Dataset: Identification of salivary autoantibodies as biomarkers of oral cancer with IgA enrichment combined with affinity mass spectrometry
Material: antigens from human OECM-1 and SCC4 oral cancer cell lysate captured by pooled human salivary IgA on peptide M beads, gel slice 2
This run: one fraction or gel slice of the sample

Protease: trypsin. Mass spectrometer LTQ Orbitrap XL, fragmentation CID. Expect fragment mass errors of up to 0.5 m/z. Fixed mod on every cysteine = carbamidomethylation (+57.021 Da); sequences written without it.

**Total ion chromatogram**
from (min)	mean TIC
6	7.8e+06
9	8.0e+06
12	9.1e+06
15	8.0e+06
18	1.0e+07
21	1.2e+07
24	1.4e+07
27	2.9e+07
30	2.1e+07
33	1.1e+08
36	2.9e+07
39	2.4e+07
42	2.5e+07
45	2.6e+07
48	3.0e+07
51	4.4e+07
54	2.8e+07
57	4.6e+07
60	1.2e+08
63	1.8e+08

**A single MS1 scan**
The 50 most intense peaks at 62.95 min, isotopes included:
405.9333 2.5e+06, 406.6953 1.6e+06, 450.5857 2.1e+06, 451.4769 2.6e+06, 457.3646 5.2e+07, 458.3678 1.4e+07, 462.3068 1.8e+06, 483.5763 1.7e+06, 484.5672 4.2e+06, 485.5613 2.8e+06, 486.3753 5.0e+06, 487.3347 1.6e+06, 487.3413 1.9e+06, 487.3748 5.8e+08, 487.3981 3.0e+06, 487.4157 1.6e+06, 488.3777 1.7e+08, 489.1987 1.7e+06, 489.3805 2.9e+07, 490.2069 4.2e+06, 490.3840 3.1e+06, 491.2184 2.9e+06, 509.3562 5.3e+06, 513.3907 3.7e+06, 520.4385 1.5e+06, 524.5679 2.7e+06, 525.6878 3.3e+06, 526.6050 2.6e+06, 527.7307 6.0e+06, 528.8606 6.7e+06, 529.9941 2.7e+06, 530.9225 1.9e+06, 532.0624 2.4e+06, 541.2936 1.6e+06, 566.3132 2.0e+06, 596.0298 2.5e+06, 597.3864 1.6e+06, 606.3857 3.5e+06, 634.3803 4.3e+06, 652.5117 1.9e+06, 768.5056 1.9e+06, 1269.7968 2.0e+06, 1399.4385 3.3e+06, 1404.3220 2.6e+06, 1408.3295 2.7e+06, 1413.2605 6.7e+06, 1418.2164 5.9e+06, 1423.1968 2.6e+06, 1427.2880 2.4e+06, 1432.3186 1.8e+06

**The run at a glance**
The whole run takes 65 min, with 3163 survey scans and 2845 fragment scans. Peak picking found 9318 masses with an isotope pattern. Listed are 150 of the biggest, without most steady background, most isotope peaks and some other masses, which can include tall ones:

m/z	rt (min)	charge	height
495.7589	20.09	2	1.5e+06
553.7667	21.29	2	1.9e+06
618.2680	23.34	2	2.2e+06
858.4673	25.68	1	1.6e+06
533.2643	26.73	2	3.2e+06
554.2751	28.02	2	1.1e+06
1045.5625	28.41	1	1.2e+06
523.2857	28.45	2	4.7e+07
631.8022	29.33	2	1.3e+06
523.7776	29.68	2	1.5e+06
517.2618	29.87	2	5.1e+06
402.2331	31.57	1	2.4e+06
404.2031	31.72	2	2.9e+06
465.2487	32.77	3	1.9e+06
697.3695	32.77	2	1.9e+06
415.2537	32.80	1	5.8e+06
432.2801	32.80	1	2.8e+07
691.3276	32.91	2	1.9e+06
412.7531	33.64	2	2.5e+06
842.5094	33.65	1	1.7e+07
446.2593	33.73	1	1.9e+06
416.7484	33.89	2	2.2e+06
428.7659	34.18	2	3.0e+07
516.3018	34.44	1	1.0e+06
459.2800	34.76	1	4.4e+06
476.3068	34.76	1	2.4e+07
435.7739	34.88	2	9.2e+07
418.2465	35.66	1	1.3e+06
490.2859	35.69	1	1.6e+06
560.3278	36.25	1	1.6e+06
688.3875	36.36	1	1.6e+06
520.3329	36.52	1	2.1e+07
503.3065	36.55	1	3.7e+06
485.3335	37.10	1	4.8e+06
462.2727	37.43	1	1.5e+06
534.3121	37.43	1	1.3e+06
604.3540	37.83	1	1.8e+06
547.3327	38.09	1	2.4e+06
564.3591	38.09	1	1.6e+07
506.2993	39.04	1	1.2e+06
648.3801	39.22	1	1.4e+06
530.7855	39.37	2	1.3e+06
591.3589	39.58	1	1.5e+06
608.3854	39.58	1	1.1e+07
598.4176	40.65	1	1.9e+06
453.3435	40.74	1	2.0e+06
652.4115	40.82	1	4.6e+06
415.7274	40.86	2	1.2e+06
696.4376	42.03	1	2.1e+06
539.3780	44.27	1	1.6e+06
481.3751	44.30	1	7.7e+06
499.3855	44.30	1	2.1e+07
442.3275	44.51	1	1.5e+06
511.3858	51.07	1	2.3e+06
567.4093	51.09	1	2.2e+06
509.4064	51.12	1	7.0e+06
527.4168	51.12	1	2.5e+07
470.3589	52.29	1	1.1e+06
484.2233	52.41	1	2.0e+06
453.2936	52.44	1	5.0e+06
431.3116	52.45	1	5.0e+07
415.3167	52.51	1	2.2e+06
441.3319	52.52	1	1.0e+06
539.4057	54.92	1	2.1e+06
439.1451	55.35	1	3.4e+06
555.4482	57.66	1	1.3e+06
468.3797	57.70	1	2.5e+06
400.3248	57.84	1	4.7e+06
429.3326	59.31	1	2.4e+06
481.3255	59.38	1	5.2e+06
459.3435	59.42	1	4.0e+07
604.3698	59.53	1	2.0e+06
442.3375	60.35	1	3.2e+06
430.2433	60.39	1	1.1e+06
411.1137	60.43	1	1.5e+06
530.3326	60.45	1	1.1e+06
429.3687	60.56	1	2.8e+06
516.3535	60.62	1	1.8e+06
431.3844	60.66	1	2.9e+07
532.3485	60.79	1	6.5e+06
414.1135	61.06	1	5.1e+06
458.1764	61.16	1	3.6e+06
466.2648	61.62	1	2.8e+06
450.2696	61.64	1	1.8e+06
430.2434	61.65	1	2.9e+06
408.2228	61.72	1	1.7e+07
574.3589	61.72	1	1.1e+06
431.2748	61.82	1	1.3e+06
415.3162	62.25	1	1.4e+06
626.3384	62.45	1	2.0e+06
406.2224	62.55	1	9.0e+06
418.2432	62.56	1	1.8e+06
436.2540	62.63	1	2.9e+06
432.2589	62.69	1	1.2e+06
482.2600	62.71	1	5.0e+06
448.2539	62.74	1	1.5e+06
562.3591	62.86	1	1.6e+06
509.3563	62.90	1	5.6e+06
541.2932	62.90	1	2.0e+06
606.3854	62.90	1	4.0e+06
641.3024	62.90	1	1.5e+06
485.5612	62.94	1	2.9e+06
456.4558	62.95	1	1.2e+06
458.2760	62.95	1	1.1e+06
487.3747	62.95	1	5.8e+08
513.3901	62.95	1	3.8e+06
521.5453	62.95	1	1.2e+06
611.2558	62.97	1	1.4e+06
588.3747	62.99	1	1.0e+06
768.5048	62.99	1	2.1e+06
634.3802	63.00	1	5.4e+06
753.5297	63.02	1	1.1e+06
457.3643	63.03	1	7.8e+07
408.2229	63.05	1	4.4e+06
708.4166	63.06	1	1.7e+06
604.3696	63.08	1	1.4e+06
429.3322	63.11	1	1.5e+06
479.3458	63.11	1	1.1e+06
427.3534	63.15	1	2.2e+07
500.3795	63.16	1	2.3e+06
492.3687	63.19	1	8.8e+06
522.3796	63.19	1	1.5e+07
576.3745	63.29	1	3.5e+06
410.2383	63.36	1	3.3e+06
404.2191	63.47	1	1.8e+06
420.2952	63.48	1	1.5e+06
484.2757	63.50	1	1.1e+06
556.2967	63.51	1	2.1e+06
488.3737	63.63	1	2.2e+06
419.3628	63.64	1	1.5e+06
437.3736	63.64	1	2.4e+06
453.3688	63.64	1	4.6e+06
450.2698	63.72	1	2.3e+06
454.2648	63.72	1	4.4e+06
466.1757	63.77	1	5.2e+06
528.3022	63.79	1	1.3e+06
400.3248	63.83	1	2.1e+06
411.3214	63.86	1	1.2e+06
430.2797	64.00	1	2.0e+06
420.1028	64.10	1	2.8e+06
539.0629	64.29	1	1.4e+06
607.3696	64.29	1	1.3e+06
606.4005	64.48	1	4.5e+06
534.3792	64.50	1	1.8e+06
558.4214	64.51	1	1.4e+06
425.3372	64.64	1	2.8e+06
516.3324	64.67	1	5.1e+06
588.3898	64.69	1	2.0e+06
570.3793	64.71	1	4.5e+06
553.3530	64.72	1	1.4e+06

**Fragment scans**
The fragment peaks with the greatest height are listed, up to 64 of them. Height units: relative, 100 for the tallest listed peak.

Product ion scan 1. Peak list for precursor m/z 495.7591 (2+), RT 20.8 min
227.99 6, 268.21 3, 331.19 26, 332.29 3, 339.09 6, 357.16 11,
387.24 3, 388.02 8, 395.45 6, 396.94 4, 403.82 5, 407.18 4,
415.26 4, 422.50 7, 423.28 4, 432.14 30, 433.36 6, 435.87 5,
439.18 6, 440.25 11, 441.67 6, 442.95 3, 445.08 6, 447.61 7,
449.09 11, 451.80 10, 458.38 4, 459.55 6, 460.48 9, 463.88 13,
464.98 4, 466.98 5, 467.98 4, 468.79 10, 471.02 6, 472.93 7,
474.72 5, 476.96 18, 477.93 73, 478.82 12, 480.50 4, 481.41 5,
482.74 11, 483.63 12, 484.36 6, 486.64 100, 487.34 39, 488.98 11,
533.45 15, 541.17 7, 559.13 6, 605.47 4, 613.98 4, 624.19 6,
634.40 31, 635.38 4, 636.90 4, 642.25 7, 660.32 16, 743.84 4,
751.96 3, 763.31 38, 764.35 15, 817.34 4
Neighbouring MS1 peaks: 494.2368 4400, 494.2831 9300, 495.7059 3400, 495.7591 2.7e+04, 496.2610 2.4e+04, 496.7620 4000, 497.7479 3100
Matched peaks: 331.19 [y3 +PSK], 432.14 [y4 +T], 533.45 [y5 +T], 634.40 [y6 +T], 763.31 [y7 +E], 460.48 [y9++ +GV], 227.99 [b3 +AGV], 357.16 [b4 +E], 559.13 [b6 +TT], 660.32 [b7 +T], 415.26 [y4-NH3], 339.09 [b4-H2O], 440.25 [b5-H2O], 541.17 [b6-H2O], 642.25 [b7-H2O], 486.64 [p-H2O++], 635.38 [y6 iso1], 764.35 [y7 iso1]
Putative peptide: AGVETTTPSK
Reliability: almost certain

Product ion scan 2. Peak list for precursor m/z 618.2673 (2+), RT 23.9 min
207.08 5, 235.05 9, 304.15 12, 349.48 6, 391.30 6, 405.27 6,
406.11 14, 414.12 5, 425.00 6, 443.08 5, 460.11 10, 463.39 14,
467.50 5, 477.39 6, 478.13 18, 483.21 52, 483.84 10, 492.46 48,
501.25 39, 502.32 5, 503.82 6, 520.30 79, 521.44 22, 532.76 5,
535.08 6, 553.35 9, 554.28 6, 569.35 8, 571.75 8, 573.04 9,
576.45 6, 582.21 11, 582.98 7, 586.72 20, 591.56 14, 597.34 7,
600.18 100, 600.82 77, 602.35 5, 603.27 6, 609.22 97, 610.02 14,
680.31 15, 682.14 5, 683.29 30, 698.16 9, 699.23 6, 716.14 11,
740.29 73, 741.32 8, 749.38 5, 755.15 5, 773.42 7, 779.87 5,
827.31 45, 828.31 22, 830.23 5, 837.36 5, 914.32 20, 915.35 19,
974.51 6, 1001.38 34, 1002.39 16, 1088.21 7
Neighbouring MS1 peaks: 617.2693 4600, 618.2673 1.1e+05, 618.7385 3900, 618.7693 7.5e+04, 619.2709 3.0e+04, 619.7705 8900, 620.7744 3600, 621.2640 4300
Matched peaks: 406.11 [y4], 520.30 [y6 +GG], 683.29 [y7 +Y], 740.29 [y8 +G], 827.31 [y9 +S], 414.12 [y9++], 914.32 [y10 +S], 1001.38 [y11 +S], 501.25 [y11++], 235.05 [b2 +FS], 716.14 [b7], 830.23 [b9 +GG], 304.15 [b3-H2O], 478.13 [b5-H2O], 535.08 [b6-H2O], 698.16 [b7-H2O], 207.08 [a2], 609.22 [p-H2O++], 521.44 [y6 iso1], 741.32 [y8 iso1], 828.31 [y9 iso1], 1002.39 [y11 iso1]
Putative peptide: FSSSSGYGGGSSR
Reliability: almost certain

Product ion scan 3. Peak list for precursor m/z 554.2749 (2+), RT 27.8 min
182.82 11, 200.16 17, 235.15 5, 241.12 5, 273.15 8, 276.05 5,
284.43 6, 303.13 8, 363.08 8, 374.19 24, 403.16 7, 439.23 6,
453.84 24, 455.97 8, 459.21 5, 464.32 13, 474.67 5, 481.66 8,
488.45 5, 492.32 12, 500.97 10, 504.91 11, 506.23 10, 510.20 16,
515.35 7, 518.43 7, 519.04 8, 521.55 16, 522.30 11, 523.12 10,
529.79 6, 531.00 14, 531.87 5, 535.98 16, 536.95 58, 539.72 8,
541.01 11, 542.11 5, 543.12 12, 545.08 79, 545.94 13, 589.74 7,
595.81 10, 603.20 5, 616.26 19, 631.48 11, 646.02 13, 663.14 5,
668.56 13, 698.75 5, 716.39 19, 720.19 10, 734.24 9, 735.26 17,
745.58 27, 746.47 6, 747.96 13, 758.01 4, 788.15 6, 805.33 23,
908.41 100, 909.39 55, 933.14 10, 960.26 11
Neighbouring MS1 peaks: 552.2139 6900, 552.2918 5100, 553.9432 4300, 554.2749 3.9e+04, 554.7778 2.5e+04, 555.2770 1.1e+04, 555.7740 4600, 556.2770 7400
Matched peaks: 303.13 [y2 +QR], 374.19 [y3 +A], 616.26 [y5 +EI], 745.58 [y6 +E], 908.41 [y7 +Y], 200.16 [b2 +AQ], 363.08 [b3 +Y], 492.32 [b4 +E], 734.24 [b6 +EI], 805.33 [b7 +A], 603.20 [b5-H2O], 716.39 [b6-H2O], 545.08 [p-H2O++], 746.47 [y6 iso1], 909.39 [y7 iso1]
Putative peptide: AQYEEIAQR
Reliability: almost certain

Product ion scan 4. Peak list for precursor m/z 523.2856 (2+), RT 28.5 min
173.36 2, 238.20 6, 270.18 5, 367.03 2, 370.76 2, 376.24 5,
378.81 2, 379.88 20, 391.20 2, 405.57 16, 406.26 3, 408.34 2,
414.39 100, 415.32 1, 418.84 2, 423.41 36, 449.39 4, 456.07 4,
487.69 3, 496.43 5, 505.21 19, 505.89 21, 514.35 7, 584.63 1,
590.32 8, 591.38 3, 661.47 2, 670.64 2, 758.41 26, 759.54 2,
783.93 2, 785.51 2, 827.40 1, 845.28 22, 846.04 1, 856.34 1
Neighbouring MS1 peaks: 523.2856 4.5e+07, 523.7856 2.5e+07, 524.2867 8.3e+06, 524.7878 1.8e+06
Matched peaks: 376.24 [y3 +NSR], 590.32 [y5 +TL], 758.41 [y7 +PA], 379.88 [y7++], 845.28 [y8 +S], 423.41 [y8++], 456.07 [b5], 370.76 [y7-H2O++], 414.39 [y8-H2O++], 270.18 [b3-H2O], 367.03 [b4-H2O], 514.35 [p-H2O++], 591.38 [y5 iso1], 759.54 [y7 iso1]
Putative peptide: LSSPATLNSR
Reliability: almost certain

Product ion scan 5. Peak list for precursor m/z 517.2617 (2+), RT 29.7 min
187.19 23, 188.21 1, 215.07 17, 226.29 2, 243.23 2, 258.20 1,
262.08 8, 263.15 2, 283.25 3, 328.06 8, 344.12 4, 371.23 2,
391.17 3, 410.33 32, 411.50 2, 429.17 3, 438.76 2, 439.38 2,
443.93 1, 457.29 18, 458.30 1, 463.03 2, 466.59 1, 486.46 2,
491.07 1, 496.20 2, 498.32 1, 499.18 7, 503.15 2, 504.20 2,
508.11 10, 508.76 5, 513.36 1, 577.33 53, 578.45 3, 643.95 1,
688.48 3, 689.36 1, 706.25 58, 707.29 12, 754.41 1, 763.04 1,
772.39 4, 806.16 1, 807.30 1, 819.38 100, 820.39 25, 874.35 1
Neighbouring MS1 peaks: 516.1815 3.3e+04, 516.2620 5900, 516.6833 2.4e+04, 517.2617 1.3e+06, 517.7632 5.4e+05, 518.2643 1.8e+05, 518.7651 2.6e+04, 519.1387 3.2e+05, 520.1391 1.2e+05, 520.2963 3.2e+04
Matched peaks: 262.08 [y2 +SR], 391.17 [y3 +E], 577.33 [y5 +GE], 706.25 [y6 +E], 819.38 [y7 +L], 410.33 [y7++], 215.07 [b2 +TL], 328.06 [b3 +L], 457.29 [b4 +E], 772.39 [b7 +GEE], 496.20 [b5-H2O], 187.19 [a2], 429.17 [a4], 508.11 [p-H2O++], 458.30 [b4 iso1], 578.45 [y5 iso1], 707.29 [y6 iso1], 820.39 [y7 iso1]
Putative peptide: TLLEGEESR
Reliability: almost certain

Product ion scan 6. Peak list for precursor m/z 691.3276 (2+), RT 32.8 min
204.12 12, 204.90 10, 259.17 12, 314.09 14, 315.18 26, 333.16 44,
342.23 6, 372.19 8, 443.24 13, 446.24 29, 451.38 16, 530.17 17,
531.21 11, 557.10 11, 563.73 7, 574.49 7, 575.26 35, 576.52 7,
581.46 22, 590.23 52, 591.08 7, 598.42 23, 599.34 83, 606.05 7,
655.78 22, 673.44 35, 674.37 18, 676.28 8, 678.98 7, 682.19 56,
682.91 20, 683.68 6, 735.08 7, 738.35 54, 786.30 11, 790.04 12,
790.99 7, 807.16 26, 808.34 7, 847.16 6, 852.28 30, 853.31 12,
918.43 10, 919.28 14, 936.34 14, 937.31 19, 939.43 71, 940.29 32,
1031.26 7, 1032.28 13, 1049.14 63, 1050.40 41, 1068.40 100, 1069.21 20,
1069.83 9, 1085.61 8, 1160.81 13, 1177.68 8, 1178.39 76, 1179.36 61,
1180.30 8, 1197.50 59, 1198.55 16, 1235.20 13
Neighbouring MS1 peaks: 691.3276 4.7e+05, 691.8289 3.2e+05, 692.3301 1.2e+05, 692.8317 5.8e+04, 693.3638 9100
Matched peaks: 204.12 [y2 +GK], 333.16 [y3 +E], 446.24 [y4 +L], 575.26 [y5 +E], 738.35 [y6 +Y], 852.28 [y7 +N], 939.43 [y8 +S], 1068.40 [y9 +E], 1197.50 [y10 +E], 599.34 [y10++], 655.78 [y11++ +L], 314.09 [b3 +ALE], 443.24 [b4 +E], 530.17 [b5 +S], 936.34 [b8 +NYE], 1178.39 [b10 +LE], 315.18 [y3-H2O], 918.43 [b8-H2O], 919.28 [b8-NH3], 682.19 [p-H2O++], 853.31 [y7 iso1], 940.29 [y8 iso1], 1069.21 [y9 iso1], 1179.36 [b10 iso1], 1198.55 [y10 iso1]
Putative peptide: ALEESNYELEGK
Reliability: almost certain

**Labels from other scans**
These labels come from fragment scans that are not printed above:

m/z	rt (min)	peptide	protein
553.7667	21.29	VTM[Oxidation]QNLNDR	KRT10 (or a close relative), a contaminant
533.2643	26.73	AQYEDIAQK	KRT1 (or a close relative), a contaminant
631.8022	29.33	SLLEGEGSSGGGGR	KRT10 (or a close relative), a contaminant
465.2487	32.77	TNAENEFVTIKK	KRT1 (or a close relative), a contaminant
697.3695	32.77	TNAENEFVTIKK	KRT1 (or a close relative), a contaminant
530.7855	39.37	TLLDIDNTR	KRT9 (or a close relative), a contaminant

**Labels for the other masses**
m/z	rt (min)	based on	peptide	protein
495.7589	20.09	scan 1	AGVETTTPSK	IGLC2 (or a close relative)
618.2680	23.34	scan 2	FSSSSGYGGGSSR	KRT9 (or a close relative), a contaminant
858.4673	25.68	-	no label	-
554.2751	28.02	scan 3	AQYEEIAQR	KRT2 (or a close relative), a contaminant
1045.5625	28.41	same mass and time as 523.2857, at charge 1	LSSPATLNSR	Trypsin (P00761) of Sus scrofa, a contaminant
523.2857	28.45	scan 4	LSSPATLNSR	Trypsin (P00761) of Sus scrofa, a contaminant
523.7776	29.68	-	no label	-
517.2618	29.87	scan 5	TLLEGEESR	KRT1 (or a close relative), a contaminant
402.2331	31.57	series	likely a PEG-type polymer or detergent, one of a series 44.026 Da apart in neutral mass	-
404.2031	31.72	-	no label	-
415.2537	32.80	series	likely a PEG-type polymer or detergent, one of a series 44.026 Da apart in neutral mass	-
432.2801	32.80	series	likely a PEG-type polymer or detergent, one of a series 44.026 Da apart in neutral mass	-
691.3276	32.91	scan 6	ALEESNYELEGK	KRT10 (or a close relative), a contaminant
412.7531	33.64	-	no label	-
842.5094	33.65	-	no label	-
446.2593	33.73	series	likely a PEG-type polymer or detergent, one of a series 44.026 Da apart in neutral mass	-
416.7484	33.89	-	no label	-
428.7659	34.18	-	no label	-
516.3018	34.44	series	likely a PEG-type polymer or detergent, one of a series 44.026 Da apart in neutral mass	-
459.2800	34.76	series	likely a PEG-type polymer or detergent, one of a series 44.026 Da apart in neutral mass	-
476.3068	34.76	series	likely a PEG-type polymer or detergent, one of a series 44.026 Da apart in neutral mass	-
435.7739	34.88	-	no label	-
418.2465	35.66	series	likely a PEG-type polymer or detergent, one of a series 44.026 Da apart in neutral mass	-
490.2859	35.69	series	likely a PEG-type polymer or detergent, one of a series 44.026 Da apart in neutral mass	-
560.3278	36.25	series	likely a PEG-type polymer or detergent, one of a series 44.026 Da apart in neutral mass	-
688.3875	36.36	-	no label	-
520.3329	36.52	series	likely a PEG-type polymer or detergent, one of a series 44.026 Da apart in neutral mass	-
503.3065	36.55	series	likely a PEG-type polymer or detergent, one of a series 44.026 Da apart in neutral mass	-
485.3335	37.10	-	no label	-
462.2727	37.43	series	likely a PEG-type polymer or detergent, one of a series 44.026 Da apart in neutral mass	-
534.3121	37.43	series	likely a PEG-type polymer or detergent, one of a series 44.026 Da apart in neutral mass	-
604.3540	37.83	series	likely a PEG-type polymer or detergent, one of a series 44.026 Da apart in neutral mass	-
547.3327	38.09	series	likely a PEG-type polymer or detergent, one of a series 44.026 Da apart in neutral mass	-
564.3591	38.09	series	likely a PEG-type polymer or detergent, one of a series 44.026 Da apart in neutral mass	-
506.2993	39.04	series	likely a PEG-type polymer or detergent, one of a series 44.026 Da apart in neutral mass	-
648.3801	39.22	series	likely a PEG-type polymer or detergent, one of a series 44.026 Da apart in neutral mass	-
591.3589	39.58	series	likely a PEG-type polymer or detergent, one of a series 44.026 Da apart in neutral mass	-
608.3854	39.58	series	likely a PEG-type polymer or detergent, one of a series 44.026 Da apart in neutral mass	-
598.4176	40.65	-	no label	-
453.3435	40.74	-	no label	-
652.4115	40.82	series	likely a PEG-type polymer or detergent, one of a series 44.026 Da apart in neutral mass	-
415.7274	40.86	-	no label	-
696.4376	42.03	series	likely a PEG-type polymer or detergent, one of a series 44.026 Da apart in neutral mass	-
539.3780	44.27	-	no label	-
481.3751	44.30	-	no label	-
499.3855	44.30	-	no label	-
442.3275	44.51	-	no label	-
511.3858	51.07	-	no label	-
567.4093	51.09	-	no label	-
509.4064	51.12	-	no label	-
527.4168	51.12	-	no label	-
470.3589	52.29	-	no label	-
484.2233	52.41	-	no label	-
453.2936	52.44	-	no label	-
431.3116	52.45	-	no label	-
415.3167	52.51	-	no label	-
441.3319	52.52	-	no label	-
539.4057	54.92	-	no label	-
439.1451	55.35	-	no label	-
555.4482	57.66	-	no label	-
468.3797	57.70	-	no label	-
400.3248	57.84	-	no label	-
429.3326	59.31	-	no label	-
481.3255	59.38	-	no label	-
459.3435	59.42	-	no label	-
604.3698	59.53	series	likely a PEG-type polymer or detergent, one of a series 44.026 Da apart in neutral mass	-
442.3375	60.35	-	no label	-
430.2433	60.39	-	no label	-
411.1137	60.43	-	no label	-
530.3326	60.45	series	likely a PEG-type polymer or detergent, one of a series 44.026 Da apart in neutral mass	-
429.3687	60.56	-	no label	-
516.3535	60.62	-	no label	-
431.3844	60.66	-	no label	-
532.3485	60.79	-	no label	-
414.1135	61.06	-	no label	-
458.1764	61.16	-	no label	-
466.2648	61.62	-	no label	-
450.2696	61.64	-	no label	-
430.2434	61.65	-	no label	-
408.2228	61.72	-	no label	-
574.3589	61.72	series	likely a PEG-type polymer or detergent, one of a series 44.026 Da apart in neutral mass	-
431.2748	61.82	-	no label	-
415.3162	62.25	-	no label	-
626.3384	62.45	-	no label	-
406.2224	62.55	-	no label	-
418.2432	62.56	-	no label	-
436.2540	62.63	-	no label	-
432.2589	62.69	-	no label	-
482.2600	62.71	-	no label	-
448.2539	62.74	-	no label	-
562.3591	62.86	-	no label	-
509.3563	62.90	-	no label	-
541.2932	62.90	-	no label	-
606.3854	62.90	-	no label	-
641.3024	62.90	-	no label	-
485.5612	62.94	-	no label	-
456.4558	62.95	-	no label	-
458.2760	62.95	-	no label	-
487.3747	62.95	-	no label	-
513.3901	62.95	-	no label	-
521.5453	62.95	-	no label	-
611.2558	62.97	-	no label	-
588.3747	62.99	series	likely a PEG-type polymer or detergent, one of a series 44.026 Da apart in neutral mass	-
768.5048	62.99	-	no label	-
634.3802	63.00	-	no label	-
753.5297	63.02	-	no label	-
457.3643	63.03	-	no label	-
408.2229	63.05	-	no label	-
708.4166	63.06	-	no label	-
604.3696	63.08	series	likely a PEG-type polymer or detergent, one of a series 44.026 Da apart in neutral mass	-
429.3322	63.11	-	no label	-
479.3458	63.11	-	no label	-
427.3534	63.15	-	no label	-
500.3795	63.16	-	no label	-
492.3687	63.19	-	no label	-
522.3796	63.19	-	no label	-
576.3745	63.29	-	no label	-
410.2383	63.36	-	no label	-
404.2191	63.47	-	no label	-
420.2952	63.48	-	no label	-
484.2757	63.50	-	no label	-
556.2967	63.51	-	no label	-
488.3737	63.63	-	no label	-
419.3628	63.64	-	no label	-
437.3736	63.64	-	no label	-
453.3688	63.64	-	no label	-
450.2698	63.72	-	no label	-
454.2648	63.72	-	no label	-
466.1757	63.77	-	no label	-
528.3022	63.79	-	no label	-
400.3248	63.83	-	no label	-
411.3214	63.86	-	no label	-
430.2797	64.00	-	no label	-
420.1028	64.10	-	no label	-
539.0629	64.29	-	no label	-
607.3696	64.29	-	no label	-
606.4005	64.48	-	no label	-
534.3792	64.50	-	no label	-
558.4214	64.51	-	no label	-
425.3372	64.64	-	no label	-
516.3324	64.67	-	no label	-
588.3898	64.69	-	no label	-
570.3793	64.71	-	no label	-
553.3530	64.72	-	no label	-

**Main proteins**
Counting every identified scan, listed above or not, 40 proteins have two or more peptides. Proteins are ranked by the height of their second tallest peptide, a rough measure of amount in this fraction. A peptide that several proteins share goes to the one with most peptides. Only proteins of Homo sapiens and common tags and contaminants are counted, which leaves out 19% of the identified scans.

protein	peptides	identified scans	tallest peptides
Trypsin (P00761, Sus scrofa), a common contaminant	11	56	1.5e+08 4.7e+07 1.0e+06
Keratin, type II cytoskeletal 1 (KRT1, P04264), a common contaminant	52	127	5.1e+06 3.2e+06 3.2e+06
Immunoglobulin heavy constant alpha 1 (IGHA1, P01876)	5	18	3.5e+06 2.5e+06 3.9e+05
Keratin, type I cytoskeletal 9 (KRT9, P35527), a common contaminant	20	63	2.5e+06 2.2e+06 2.1e+06
Keratin, type I cytoskeletal 10 (KRT10, P13645), a common contaminant	27	75	1.9e+06 1.9e+06 1.3e+06
Keratin, type II cytoskeletal 2 epidermal (KRT2, P35908), a common contaminant	32	61	1.1e+06 1.0e+06 4.3e+05
Keratin, type II cytoskeletal 5 (KRT5, P13647), a common contaminant	13	19	4.2e+05 3.4e+05 1.5e+05
Keratin, type I cytoskeletal 14 (KRT14, P02533), a common contaminant	12	20	3.6e+05 3.1e+05 2.0e+05
Actin, cytoplasmic 2 (ACTG1, P63261) (or a close relative)	11	24	3.3e+05 2.8e+05 2.2e+05
Immunoglobulin lambda constant 2 (IGLC2, P0DOY2) (or a close relative)	3	10	1.5e+06 2.0e+05 2.6e+04
Immunoglobulin alpha-2 heavy chain (P0DOX2)	8	16	1.4e+06 1.5e+05 1.4e+05
Polymeric immunoglobulin receptor (PIGR, P01833)	8	13	1.8e+05 1.3e+05 6.5e+04
Keratin, type II cytoskeletal 6A (KRT6A, P02538), a common contaminant	5	8	2.1e+05 1.1e+05 7.7e+04
Neutrophil defensin 3 (DEFA3, P59666) (or a close relative)	2	4	2.1e+05 1.0e+05
Scavenger receptor cysteine-rich domain-containing protein DMBT1 (DMBT1, Q9UGM3)	2	4	1.3e+05 7.8e+04
Keratin, type I cytoskeletal 16 (KRT16, P08779), a common contaminant	4	8	8.7e+04 7.0e+04 6.2e+04
Myoferlin (MYOF, Q9NZM1)	7	10	7.6e+04 6.8e+04 5.7e+04
Immunoglobulin kappa light chain (P0DOX7) (or a close relative)	4	7	6.9e+04 6.6e+04 4.1e+04
Kappa-casein (CSN3, P02668, Bos taurus), a common contaminant	2	4	1.1e+05 6.6e+04
Sodium/potassium-transporting ATPase subunit alpha-1 (ATP1A1, P05023)	3	4	6.6e+04 5.8e+04 0
Myosin-9 (MYH9, P35579)	18	26	6.3e+04 5.6e+04 5.0e+04
Filamin-A (FLNA, P21333)	6	10	5.7e+04 4.9e+04 4.3e+04
Bifunctional glutamate/proline--tRNA ligase (EPRS1, P07814)	3	3	4.7e+04 4.3e+04 0
Immunoglobulin lambda-1 light chain (P0DOX8) (or a close relative)	3	9	1.4e+05 3.8e+04 1.9e+04
Immunoglobulin J chain (JCHAIN, P01591)	3	6	1.0e+06 3.1e+04 2.9e+04
Beta-lactoglobulin (LGB, P02754, Bos taurus), a common contaminant	3	4	1.4e+05 3.0e+04 2.5e+04
BPI fold-containing family B member 2 (BPIFB2, Q8N4F0)	2	3	4.1e+04 3.0e+04
Dermcidin (DCD, P81605), a common contaminant	3	4	8.6e+04 2.8e+04 2.5e+04
Mucin-5B (MUC5B, Q9HC84)	2	4	8.5e+04 2.8e+04
Hornerin (HRNR, Q86YZ3), a common contaminant	3	5	5.1e+04 2.6e+04 9100
Albumin (ALB, P02768)	3	4	4.6e+04 2.3e+04 2.0e+04
Alpha-S2-casein (CSN1S2, P02663, Bos taurus), a common contaminant	2	2	1.1e+05 2.3e+04
Desmoplakin (DSP, P15924)	5	7	2.3e+04 1.8e+04 1.6e+04
Keratin, type II cuticular Hb4 (KRT84, Q9NSB2), a common contaminant	2	3	4.1e+04 1.8e+04
Integrin beta-4 (ITGB4, P16144)	2	2	2.4e+04 1.8e+04
Ras GTPase-activating-like protein IQGAP1 (IQGAP1, P46940)	3	4	4.6e+04 1.7e+04 0
Coatomer subunit alpha (COPA, P53621)	2	3	3.3e+04 1.7e+04
Immunoglobulin heavy constant gamma 2 (IGHG2, P01859) (or a close relative)	2	3	3.4e+04 1.5e+04
Desmocollin-1 (DSC1, Q08554), a common contaminant	2	2	2.1e+04 1.4e+04
Junction plakoglobin (JUP, P14923)	2	3	2.1e+04 1.2e+04